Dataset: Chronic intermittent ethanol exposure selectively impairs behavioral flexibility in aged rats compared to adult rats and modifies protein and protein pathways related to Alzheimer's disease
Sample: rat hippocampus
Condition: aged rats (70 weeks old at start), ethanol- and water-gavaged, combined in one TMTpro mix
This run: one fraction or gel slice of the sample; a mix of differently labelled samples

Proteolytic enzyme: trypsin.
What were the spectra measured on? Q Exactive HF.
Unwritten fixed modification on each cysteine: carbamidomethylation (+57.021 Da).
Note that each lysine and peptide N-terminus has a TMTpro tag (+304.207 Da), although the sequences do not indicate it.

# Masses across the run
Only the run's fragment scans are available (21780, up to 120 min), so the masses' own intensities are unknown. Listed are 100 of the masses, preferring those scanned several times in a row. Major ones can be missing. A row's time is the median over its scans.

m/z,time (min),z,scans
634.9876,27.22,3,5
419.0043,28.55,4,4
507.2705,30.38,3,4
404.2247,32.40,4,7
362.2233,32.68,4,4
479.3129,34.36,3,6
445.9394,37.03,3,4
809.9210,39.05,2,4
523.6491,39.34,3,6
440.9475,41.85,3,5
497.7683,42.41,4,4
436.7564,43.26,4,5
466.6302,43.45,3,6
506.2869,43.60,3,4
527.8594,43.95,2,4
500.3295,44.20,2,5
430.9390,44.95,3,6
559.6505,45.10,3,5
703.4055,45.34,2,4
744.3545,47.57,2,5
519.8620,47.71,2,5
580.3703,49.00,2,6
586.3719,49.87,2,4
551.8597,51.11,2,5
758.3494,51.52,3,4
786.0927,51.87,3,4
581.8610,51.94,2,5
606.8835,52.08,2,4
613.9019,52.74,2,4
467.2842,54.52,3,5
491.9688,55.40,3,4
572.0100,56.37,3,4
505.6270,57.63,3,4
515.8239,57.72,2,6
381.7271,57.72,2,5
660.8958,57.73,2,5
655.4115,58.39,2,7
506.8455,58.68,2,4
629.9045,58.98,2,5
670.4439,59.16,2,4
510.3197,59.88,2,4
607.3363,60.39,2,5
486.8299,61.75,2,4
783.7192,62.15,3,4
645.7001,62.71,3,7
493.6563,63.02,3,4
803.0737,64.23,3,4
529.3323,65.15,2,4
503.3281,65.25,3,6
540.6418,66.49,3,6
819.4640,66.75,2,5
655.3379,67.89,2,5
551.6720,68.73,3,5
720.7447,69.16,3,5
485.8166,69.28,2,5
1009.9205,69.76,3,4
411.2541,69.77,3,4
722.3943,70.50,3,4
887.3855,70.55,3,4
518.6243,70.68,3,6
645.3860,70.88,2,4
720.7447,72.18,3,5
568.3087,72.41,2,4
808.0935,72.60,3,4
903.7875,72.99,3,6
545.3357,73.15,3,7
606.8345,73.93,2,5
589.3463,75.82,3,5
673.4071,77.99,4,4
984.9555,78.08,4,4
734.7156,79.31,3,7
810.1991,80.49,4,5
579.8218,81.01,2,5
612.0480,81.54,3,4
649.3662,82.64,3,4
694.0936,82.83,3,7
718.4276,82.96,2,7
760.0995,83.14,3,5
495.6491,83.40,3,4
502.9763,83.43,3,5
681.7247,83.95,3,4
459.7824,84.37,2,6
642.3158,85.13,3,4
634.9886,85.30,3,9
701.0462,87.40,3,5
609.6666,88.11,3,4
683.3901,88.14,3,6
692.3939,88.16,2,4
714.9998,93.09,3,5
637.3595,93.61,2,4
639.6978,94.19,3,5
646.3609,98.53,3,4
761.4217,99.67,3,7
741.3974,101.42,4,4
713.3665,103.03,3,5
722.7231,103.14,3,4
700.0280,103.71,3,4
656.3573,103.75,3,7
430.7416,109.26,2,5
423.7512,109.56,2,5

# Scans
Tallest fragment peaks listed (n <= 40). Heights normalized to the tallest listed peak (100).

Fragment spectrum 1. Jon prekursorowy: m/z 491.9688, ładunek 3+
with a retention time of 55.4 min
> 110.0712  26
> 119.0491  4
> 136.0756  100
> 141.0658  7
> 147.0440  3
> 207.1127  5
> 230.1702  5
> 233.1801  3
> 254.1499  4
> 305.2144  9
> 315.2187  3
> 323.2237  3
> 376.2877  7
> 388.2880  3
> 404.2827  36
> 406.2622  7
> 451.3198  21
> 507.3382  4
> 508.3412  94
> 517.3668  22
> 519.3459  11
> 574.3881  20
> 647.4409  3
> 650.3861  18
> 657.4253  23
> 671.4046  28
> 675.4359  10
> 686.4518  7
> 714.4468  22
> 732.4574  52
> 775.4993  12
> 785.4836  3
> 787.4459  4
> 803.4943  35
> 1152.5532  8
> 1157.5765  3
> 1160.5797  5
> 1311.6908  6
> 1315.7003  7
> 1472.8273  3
Assignments:
  451.32 y1 +K
  508.34 y2 +G
  671.40 y3 +Y
  404.28 b1 +V
  517.37 b2 +L
  574.39 b3 +G
  675.44 b4 +T
  732.46 b5 +G
  803.49 b6 +A
  657.43 b4-18
  714.45 b5-18
  785.48 b6-18
  376.29 a1
  647.44 a4
  775.50 a6
  136.08 Y immonium
  305.21 intact tag
Best hit: VLGTGAYGK
Assignment confidence: firm, 99%

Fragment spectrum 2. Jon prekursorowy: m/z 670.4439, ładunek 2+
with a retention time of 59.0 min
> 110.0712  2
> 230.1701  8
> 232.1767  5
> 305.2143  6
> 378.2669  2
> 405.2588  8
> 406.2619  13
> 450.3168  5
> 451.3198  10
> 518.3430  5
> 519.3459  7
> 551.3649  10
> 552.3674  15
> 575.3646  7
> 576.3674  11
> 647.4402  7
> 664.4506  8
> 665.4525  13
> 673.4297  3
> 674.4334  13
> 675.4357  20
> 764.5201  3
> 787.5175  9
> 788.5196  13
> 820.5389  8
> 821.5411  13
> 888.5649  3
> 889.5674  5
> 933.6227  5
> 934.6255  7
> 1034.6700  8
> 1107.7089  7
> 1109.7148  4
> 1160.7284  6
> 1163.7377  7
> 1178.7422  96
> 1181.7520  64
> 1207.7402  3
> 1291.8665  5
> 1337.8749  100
Assignments:
  451.32 y1 +K
  552.37 y2 +T
  665.45 y3 +I
  764.52 y4 +V
  821.54 y5 +G
  934.63 y6 +I
  406.26 b1 +T
  519.35 b2 +I
  576.37 b3 +G
  675.44 b4 +V
  788.52 b5 +I
  889.57 b6 +T
  647.44 y3-18
  378.27 a1
  305.21 intact tag
Best hit: TIGVITK
Assignment confidence: good, 95%
Other candidates: TLGVITK (speculative, 5%)
I/L variants: identical fragment masses.

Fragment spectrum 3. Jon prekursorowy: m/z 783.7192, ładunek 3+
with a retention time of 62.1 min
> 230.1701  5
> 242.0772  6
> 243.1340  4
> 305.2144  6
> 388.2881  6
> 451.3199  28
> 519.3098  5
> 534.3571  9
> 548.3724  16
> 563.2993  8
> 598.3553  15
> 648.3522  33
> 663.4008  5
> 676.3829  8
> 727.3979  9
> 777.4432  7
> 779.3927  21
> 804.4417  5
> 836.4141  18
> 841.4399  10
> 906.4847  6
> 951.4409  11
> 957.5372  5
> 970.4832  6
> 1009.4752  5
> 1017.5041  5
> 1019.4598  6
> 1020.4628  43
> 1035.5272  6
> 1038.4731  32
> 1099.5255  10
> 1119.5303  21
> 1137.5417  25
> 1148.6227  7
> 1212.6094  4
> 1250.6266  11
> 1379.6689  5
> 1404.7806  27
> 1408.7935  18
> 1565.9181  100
Assignments:
  451.32 y1 +K
  598.36 y2 +M[+15.9949]
  727.40 y3 +E
  841.44 y4 +N
  970.48 y5 +E
  1099.53 y6 +E
  1212.61 y7 +I
  519.31 b2 +DV
  648.35 b3 +E
  779.39 b4 +M
  836.41 b5 +G
  951.44 b6 +N[+0.9840]
  1038.47 b7 +S
  1137.54 b8 +V
  1250.63 b9 +I
  1379.67 b10 +E
  534.36 y2-64
  663.40 y3-64
  777.44 y4-64
  906.48 y5-64
  1035.53 y6-64
  1020.46 b7-18
  1119.53 b8-18
  243.13 int IE
  305.21 intact tag
Best hit: DVEMGN[+0.9840]SVIEENEM[+15.9949]K
Assignment confidence: firm, 99%

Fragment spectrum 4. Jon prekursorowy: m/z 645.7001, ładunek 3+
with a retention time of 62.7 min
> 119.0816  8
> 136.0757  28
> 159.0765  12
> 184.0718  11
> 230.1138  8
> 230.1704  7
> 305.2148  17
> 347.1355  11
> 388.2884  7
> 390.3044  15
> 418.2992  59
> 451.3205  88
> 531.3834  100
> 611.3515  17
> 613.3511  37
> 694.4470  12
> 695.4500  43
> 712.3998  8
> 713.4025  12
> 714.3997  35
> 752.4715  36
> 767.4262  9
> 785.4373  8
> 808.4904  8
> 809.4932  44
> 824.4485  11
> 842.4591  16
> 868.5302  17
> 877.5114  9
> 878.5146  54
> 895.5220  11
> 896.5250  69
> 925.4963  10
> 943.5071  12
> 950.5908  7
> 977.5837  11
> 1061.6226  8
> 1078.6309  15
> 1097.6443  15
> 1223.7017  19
Assignments:
  451.32 y1 +K
  611.35 y2 +C
  712.40 y3 +T
  418.30 b1 +I
  531.38 b2 +I
  694.45 b3 +Y
  808.49 b5 +GG
  895.52 b6 +S
  1223.70 b10
  877.51 b6-18
  390.30 a1
  159.08 int TG
  230.11 int TGA
  136.08 Y immonium
  305.21 intact tag
Best hit: IIYGGSVTGATCK
Assignment confidence: firm, 99%

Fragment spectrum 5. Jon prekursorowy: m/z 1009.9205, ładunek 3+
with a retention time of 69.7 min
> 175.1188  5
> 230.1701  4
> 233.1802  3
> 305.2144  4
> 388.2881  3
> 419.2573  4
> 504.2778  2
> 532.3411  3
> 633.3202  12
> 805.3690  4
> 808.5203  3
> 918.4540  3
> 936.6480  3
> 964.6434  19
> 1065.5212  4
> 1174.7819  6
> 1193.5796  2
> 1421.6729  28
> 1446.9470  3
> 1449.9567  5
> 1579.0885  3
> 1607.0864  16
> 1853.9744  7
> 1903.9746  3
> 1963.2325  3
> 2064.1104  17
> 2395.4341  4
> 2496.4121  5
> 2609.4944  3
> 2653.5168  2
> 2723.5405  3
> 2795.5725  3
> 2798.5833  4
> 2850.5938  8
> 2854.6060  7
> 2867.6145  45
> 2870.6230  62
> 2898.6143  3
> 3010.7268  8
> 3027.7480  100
Assignments:
  175.12 y1 +R
  504.28 y4 +ETV
  633.32 y5 +E
  805.37 y7 +GD
  918.45 y8 +L
  1065.52 y9 +F
  1193.58 y10 +Q
  1421.67 y12 +PM
  1853.97 y13 +K
  2064.11 y15 +PI
  2496.41 y16 +K
  2609.49 y17 +L
  419.26 b1 +N
  532.34 b2 +L
  964.64 b3 +K
  1174.78 b5 +PI
  1607.09 b6 +K
  1963.23 b9 +PMQ
  2395.43 b13
  2653.52 b15 +EE
  936.65 a3
  1579.09 a6
  3027.75 parent
  305.21 intact tag
Best hit: NLKPIKPMQFLGDEETVR
Assignment confidence: firm, 99%

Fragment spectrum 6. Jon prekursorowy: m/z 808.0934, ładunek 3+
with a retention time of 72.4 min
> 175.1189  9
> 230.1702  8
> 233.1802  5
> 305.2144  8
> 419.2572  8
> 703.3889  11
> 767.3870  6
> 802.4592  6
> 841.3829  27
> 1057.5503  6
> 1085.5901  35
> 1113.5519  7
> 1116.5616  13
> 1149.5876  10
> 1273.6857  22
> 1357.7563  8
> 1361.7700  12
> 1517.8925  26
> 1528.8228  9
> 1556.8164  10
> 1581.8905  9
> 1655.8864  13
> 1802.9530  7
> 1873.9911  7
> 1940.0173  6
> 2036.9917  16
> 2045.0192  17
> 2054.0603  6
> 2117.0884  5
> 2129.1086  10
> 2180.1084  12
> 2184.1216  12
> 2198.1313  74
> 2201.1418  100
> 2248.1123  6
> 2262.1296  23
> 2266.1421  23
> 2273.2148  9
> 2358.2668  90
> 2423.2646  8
Assignments:
  175.12 y1 +R
  767.39 y6
  1149.59 y9 +PWV
  1581.89 y10 +K
  419.26 b1 +N
  841.38 b4 +FCD
  1273.69 b5 +K
  1556.82 b7 +PW
  1655.89 b8 +V
  1802.95 b9 +F
  1873.99 b10 +A
  703.39 y6-64
  802.46 y7-64
  1085.59 y9-64
  1517.89 y10-64
  1940.02 y13-64
  1528.82 a7
  305.21 intact tag
Best hit: NFCDKPWVFAQM[+15.9949]VR
Assignment confidence: firm, 99%

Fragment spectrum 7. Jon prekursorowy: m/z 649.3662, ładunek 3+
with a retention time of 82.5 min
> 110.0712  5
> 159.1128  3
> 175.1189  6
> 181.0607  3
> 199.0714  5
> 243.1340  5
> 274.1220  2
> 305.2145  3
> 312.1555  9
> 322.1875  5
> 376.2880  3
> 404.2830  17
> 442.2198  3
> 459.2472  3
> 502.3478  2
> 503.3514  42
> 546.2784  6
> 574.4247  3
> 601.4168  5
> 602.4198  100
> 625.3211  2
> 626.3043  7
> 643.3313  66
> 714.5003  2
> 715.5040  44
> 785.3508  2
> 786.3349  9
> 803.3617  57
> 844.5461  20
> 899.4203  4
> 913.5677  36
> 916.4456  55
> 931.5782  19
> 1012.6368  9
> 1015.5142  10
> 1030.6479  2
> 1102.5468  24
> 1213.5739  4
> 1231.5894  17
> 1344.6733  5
Assignments:
  175.12 y1 +R
  322.19 y2 +F
  459.25 y3 +H
  546.28 y4 +S
  643.33 y5 +P
  803.36 y6 +C
  916.45 y7 +L
  1015.51 y8 +V
  1102.55 y9 +S
  1231.59 y10 +E
  1344.67 y11 +I
  404.28 b1 +V
  503.35 b2 +V
  602.42 b3 +V
  715.50 b4 +I
  844.55 b5 +E
  931.58 b6 +S
  1030.65 b7 +V
  442.22 y3-17
  625.32 y5-18
  626.30 y5-17
  785.35 y6-18
  786.33 y6-17
  899.42 y7-17
  1213.57 y10-18
  913.57 b6-18
  1012.64 b7-18
  376.29 a1
  574.42 a3
  243.13 int IE
  274.12 int LC
  110.07 H immonium
  305.21 intact tag
Best hit: VVVIESVLCPSHFR
Assignment confidence: firm, 99%

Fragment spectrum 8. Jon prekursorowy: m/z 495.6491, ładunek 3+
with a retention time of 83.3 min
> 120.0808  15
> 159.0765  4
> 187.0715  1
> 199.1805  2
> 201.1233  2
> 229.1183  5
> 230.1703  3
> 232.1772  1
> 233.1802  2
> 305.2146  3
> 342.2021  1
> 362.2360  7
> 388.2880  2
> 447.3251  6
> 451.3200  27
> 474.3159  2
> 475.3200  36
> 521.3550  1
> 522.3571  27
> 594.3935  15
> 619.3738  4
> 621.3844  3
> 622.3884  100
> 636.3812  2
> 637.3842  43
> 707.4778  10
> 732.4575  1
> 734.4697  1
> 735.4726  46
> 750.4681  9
Assignments:
  451.32 y1 +K
  522.36 y2 +A
  637.38 y3 +D
  750.47 y4 +I
  362.24 b1 +G
  475.32 b2 +L
  622.39 b3 +F
  735.47 b4 +I
  619.37 y3-18
  732.46 y4-18
  447.33 a2
  594.39 a3
  707.48 a4
  159.08 int DA-28
  187.07 int DA
  201.12 int ID-28
  229.12 int ID
  342.20 int IID
  120.08 F immonium
  305.21 intact tag
Best hit: GLFIIDAK
Assignment confidence: firm, 99%

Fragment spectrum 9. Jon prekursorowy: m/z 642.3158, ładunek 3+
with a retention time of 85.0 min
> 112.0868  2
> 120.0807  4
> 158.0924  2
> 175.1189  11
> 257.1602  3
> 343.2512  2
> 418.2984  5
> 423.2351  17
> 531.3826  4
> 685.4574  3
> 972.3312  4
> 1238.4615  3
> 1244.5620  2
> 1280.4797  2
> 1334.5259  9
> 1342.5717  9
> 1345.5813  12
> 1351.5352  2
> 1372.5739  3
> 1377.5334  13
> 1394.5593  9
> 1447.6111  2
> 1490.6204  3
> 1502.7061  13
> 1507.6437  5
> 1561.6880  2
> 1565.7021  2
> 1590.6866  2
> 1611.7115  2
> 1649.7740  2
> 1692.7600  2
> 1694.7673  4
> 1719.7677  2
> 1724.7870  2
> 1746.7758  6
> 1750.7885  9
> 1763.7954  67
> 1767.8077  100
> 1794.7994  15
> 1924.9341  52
Assignments:
  175.12 y1 +R
  423.24 y3 +FT
  1394.56 y12
  1507.64 y13 +I
  418.30 b1 +I
  531.38 b2 +I
  685.46 b4 +PG
  1502.71 b11
  1649.77 b12 +F
  158.09 y1-17
  1280.48 y11-17
  1377.53 y12-17
  1490.62 y13-17
  1924.93 parent
  112.09 R-17 immonium
  120.08 F immonium
Best hit: IIPGFMCQGGDFTR with a sodium ion in place of a proton (+21.982 Da); the site is not settled
Assignment confidence: tentative, 40%

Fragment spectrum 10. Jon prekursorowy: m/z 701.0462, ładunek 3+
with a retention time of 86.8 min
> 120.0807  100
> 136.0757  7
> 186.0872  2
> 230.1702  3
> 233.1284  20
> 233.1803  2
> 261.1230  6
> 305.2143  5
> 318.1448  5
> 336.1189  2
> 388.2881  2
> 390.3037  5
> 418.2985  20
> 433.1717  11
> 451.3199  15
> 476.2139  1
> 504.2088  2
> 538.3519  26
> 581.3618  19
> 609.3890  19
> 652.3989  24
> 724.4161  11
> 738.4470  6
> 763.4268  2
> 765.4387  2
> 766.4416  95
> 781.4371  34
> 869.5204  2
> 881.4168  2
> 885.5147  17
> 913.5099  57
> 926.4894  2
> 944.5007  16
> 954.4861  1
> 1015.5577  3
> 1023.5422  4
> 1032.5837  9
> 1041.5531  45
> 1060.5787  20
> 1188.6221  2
Assignments:
  451.32 y1 +K
  538.35 y2 +S
  609.39 y3 +A
  724.42 y4 +D
  781.44 y5 +G
  944.50 y6 +Y
  1041.55 y7 +P
  1188.62 y8 +F
  418.30 b1 +I
  581.36 b2 +Y
  652.40 b3 +A
  766.44 b4 +N
  913.51 b5 +F
  1060.58 b6 +F
  763.43 y5-18
  926.49 y6-18
  1023.54 y7-18
  390.30 a1
  738.45 a4
  885.51 a5
  1032.58 a6
  186.09 int AN
  233.13 int PY-28
  261.12 int PY
  318.14 int PYG
  336.12 int YGD
  433.17 int PYGD
  504.21 int PYGDA
  120.08 F immonium
  136.08 Y immonium
  305.21 intact tag
Best hit: IYANFFPYGDASK
Assignment confidence: firm, 99%

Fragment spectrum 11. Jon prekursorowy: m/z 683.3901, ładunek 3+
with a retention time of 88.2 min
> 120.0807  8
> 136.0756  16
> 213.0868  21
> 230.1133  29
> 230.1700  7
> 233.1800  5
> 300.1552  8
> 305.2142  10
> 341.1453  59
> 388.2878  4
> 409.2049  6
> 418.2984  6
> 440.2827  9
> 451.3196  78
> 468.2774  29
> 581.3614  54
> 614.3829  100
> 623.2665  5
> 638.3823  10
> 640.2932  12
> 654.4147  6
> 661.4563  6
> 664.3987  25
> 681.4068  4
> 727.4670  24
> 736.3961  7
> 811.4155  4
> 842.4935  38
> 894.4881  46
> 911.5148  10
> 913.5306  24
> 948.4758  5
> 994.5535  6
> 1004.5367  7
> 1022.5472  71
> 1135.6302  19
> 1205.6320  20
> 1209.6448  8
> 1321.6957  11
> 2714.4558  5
Assignments:
  451.32 y1 +K
  614.38 y2 +Y
  727.47 y3 +L
  842.49 y4 +D
  913.53 y5 +A
  468.28 b1 +Y
  581.36 b2 +I
  894.49 b5 +TPD
  1022.55 b6 +Q
  1135.63 b7 +L
  1321.70 b9 +AD
  664.40 b3-18
  1004.54 b6-18
  440.28 a1
  654.41 a3
  994.55 a6
  213.09 int PD
  300.16 int LAD
  341.15 int PDQ
  640.29 int PDQLAD
  136.08 Y immonium
  305.21 intact tag
Best hit: YITPDQLADLYK
Assignment confidence: firm, 99%

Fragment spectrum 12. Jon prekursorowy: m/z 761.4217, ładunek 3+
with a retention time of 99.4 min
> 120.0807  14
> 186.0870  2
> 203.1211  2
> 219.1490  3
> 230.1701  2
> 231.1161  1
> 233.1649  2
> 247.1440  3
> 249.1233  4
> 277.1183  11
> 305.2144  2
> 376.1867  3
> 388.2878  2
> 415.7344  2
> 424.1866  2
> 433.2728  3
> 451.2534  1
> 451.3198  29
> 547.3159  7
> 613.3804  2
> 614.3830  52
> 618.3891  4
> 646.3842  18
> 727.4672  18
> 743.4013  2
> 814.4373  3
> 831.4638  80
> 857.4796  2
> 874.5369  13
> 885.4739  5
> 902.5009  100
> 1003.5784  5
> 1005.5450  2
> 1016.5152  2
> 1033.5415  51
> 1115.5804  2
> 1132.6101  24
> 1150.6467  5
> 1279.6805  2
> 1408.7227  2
Assignments:
  451.32 y1 +K
  614.38 y2 +Y
  727.47 y3 +L
  874.54 y4 +F
  1003.58 y5 +E
  1150.65 y6 +F
  433.27 b1 +Q
  547.32 b2 +N
  646.38 b3 +V
  831.46 b5 +NA
  902.50 b6 +A
  1033.54 b7 +M
  1132.61 b8 +V
  1279.68 b9 +F
  1408.72 b10 +E
  743.40 b4-17
  814.44 b5-17
  885.47 b6-17
  1016.52 b7-17
  1115.58 b8-17
  618.39 a3
  1005.55 a7
  186.09 int NA
  203.12 int MV-28
  219.15 int VF-28
  231.12 int MV
  247.14 int VF
  249.12 int FE-28
  277.12 int FE
  376.19 int VFE
  424.19 int FEF
  120.08 F immonium
  305.21 intact tag
Best hit: QNVNAAMVFEFLYK
Assignment confidence: firm, 99%

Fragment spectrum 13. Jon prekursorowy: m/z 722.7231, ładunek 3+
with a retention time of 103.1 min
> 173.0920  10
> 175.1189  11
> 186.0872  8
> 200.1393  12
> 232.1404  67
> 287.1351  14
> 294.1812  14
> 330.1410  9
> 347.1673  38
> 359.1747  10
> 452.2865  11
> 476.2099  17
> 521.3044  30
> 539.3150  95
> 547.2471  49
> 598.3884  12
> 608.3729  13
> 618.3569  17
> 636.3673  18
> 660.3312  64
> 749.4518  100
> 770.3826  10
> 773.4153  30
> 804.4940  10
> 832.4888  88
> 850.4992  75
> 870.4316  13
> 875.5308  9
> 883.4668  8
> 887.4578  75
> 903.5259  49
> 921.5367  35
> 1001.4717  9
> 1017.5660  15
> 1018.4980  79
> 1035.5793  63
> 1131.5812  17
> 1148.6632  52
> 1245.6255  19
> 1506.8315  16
Assignments:
  175.12 y1 +R
  232.14 y2 +G
  347.17 y3 +N[+0.9840]
  476.21 y4 +E
  547.25 y5 +A
  660.33 y6 +L
  773.42 y7 +L
  887.46 y8 +N
  1018.50 y9 +M
  1131.58 y10 +L
  1245.63 y11 +N
  452.29 b1 +F
  539.32 b2 +S
  636.37 b3 +P
  749.45 b4 +L
  850.50 b5 +T
  921.54 b6 +A
  1035.58 b7 +N
  1148.66 b8 +L
  1506.83 b11 +MNL
  330.14 y3-17
  870.43 y8-17
  1001.47 y9-17
  521.30 b2-18
  618.36 b3-18
  832.49 b5-18
  903.53 b6-18
  1017.57 b7-18
  608.37 a3
  173.09 int TA
  186.09 int AN
  287.14 int TAN
  359.17 int NLM
Best hit: FSPLTANLMNLLAEN[+0.9840]GR
Assignment confidence: firm, 99%

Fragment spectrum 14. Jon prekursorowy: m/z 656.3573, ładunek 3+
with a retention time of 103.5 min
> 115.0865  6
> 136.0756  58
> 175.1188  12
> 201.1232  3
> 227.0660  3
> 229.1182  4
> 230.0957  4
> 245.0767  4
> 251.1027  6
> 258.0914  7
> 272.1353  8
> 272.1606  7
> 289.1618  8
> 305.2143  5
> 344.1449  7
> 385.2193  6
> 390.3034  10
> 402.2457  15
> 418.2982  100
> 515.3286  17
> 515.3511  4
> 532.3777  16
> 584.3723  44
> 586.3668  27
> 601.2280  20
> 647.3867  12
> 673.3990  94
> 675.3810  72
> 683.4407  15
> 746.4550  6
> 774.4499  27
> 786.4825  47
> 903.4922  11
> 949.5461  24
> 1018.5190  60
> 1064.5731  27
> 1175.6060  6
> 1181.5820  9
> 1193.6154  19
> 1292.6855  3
Assignments:
  175.12 y1 +R
  289.16 y2 +N
  402.25 y3 +L
  515.33 y4 +I
  586.37 y5 +A
  673.40 y6 +S
  786.48 y7 +L
  949.55 y8 +Y
  1064.57 y9 +D
  1193.62 y10 +E
  1292.69 y11 +V
  418.30 b1 +L
  515.35 b2 +P
  675.38 b3 +C
  774.45 b4 +V
  903.49 b5 +E
  1018.52 b6 +D
  1181.58 b7 +Y
  272.14 y2-17
  385.22 y3-17
  1175.61 y10-18
  390.30 a1
  647.39 a3
  746.46 a4
  201.12 int LS
  227.07 int ED-18
  229.12 int VE
  230.10 int PC-28
  245.08 int ED
  258.09 int PC
  272.16 int LSA
  344.14 int VED
  601.23 int PCVED
  136.08 Y immonium
  305.21 intact tag
Best hit: LPCVEDYLSAILNR
Assignment confidence: firm, 99%

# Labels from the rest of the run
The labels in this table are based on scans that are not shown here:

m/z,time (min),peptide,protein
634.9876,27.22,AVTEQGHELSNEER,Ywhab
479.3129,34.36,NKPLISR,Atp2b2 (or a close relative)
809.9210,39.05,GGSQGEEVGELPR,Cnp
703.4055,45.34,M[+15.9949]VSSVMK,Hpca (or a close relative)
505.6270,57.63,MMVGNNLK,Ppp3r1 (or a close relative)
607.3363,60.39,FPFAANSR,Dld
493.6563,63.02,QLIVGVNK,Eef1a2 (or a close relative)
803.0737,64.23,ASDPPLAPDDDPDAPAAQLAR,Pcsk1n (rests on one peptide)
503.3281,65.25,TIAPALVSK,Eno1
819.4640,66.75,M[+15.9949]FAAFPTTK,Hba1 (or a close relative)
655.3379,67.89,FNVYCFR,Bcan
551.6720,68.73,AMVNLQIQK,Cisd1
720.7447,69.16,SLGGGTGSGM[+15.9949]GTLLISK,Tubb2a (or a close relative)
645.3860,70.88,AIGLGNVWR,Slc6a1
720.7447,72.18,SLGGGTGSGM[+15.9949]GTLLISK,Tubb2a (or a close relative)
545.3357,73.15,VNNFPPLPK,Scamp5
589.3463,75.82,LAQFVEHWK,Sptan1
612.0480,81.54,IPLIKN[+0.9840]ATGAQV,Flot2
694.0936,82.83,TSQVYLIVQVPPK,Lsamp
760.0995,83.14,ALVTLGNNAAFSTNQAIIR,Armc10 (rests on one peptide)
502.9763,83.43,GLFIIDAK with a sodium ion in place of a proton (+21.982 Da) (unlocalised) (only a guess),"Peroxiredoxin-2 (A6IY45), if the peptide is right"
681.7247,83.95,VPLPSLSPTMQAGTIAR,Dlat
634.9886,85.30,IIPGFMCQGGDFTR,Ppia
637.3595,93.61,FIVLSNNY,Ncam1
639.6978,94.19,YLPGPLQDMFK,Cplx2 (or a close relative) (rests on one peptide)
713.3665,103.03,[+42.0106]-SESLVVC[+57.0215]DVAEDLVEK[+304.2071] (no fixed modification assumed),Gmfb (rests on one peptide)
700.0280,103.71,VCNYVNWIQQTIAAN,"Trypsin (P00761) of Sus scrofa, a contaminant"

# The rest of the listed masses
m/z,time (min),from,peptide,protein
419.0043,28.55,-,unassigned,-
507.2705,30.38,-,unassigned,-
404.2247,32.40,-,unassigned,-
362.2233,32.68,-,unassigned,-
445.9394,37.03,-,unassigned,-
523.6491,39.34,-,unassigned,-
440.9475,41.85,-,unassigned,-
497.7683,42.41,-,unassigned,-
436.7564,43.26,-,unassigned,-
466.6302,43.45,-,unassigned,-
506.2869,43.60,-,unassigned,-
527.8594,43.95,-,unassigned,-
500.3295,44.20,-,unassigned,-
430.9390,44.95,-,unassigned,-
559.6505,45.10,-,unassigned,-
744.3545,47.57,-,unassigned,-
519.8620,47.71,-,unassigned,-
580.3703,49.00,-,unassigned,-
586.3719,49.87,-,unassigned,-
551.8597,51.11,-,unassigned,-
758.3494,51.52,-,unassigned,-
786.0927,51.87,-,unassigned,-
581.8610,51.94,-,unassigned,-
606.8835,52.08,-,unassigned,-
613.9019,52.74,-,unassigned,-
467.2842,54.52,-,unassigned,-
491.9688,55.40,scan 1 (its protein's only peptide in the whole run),VLGTGAYGK,Rps6ka5 (rests on one peptide)
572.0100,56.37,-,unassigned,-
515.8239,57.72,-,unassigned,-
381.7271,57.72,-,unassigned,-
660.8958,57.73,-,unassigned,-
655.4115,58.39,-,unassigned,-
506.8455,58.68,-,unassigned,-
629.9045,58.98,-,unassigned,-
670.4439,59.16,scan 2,TIGVITK,Dnm1 (or a close relative)
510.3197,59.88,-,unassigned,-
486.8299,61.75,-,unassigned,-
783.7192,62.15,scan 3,DVEMGN[+0.9840]SVIEENEM[+15.9949]K,Slc1a3
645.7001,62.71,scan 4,IIYGGSVTGATCK,Tpi1
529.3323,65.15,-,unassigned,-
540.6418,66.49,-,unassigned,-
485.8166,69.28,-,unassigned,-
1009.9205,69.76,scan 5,NLKPIKPMQFLGDEETVR,Pgam1
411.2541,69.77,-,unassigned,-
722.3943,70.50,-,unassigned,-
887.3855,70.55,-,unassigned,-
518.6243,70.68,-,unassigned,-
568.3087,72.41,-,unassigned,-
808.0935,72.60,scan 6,NFCDKPWVFAQM[+15.9949]VR,Syn1
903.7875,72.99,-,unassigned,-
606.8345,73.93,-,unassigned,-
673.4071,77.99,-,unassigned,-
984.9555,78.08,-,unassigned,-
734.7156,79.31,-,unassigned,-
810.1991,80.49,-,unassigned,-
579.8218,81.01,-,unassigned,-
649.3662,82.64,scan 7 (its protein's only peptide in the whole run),VVVIESVLCPSHFR,Actr10 (rests on one peptide)
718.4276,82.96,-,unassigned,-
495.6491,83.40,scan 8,GLFIIDAK,Peroxiredoxin-2 (A6IY45)
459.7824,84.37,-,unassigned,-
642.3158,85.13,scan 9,"IIPGFMCQGGDFTR and a sodium ion in place of a proton (+21.982 Da), position not fixed by the fragments (only a guess)","Ppia, if the peptide is right"
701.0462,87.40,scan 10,IYANFFPYGDASK,Hpca (or a close relative)
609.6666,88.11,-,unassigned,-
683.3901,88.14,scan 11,YITPDQLADLYK,Eno1
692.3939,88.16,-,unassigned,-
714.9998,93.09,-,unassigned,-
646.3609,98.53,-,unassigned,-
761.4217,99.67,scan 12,QNVNAAMVFEFLYK,Ap2m1
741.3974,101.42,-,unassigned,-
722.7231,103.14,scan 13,FSPLTANLMNLLAEN[+0.9840]GR,Atp5po
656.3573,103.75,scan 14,LPCVEDYLSAILNR,Alb
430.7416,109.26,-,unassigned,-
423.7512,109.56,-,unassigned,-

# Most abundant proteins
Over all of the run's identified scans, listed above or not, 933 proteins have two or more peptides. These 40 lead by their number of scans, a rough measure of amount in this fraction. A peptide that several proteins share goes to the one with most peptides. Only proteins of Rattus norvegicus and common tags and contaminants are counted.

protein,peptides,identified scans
"Tubulin beta-2A chain (Tubb2a, P85108)",32,92
"Myelin proteolipid protein (Plp1, P60203)",11,69
"ADP/ATP translocase 1 (Slc25a4, Q05962)",10,48
"Tubulin alpha-1A chain (Tuba1a, P68370) (or a close relative)",19,46
"Neuron-specific calcium-binding protein hippocalcin (Hpca, P84076)",7,39
"Spectrin alpha chain, non-erythrocytic 1 (Sptan1, P16086)",19,37
"Peptidyl-prolyl cis-trans isomerase A (Ppia, P10111)",5,33
"Triosephosphate isomerase (Tpi1, P48500)",5,32
"Cytoplasmic dynein 1 heavy chain 1 (Dync1h1, P38650)",16,30
"Gamma-enolase (Eno2, P07323)",14,30
"Heat shock protein HSP 90-alpha (Hsp90aa1, P82995)",11,29
"Glyceraldehyde-3-phosphate dehydrogenase (Gapdh, P04797)",16,28
"Microtubule-associated protein 1A (Map1a, P34926)",19,26
"Heat shock cognate 71 kDa protein (Hspa8, P63018)",14,25
"Spectrin beta chain (Sptbn1, A6JQC5)",11,25
"Creatine kinase B-type (Ckb, P07335)",8,25
"Clathrin heavy chain 1 (Cltc, P11442)",19,23
"Myelin basic protein (Mbp, P02688)",10,23
"Cofilin-1 (Cfl1, P45592)",7,23
"Microtubule-associated protein 2 (Map2, P15146)",13,22
"Sodium/potassium-transporting ATPase subunit alpha-3 (Atp1a3, P06687)",14,21
"Fatty acid synthase (Fasn, P12785)",10,20
"Myosin-10 (Myh10, Q9JLT0)",8,20
"Alpha-enolase (Eno1, P04764)",8,20
"Glucose-6-phosphate isomerase (Gpi, Q6P6V0)",10,19
"L-lactate dehydrogenase B chain (Ldhb, P42123)",9,19
"AP-2 complex subunit mu (Ap2m1, P84092)",6,19
"V-type proton ATPase 16 kDa proteolipid subunit c (Atp6v0c, P63081)",3,18
"Dynamin-1 (Dnm1, P21575)",9,17
"ATP-dependent 6-phosphofructokinase, muscle type (Pfkm, P47858)",9,17
"Microtubule-associated protein tau (Mapt, P19332)",5,17
"Calcium/calmodulin-dependent protein kinase type II subunit alpha (Camk2a, P11275)",15,16
"Ankyrin 2 (Ank2, F1M5N3)",14,16
"2',3'-cyclic-nucleotide 3'-phosphodiesterase (Cnp, P13233)",9,16
"ATP synthase F(1) complex catalytic subunit beta, mitochondrial (Atp5f1b, P10719)",7,16
"Aspartate aminotransferase, mitochondrial (Got2, P00507)",11,15
"Cytoplasmic FMR1-interacting protein (Cyfip2, A0A0G2JT63)",11,15
"Transitional endoplasmic reticulum ATPase (Vcp, P46462)",10,15
"Sodium/potassium-transporting ATPase subunit beta-1 (Atp1b1, P07340)",9,15
"Calcineurin subunit B type 1 (Ppp3r1, P63100)",2,15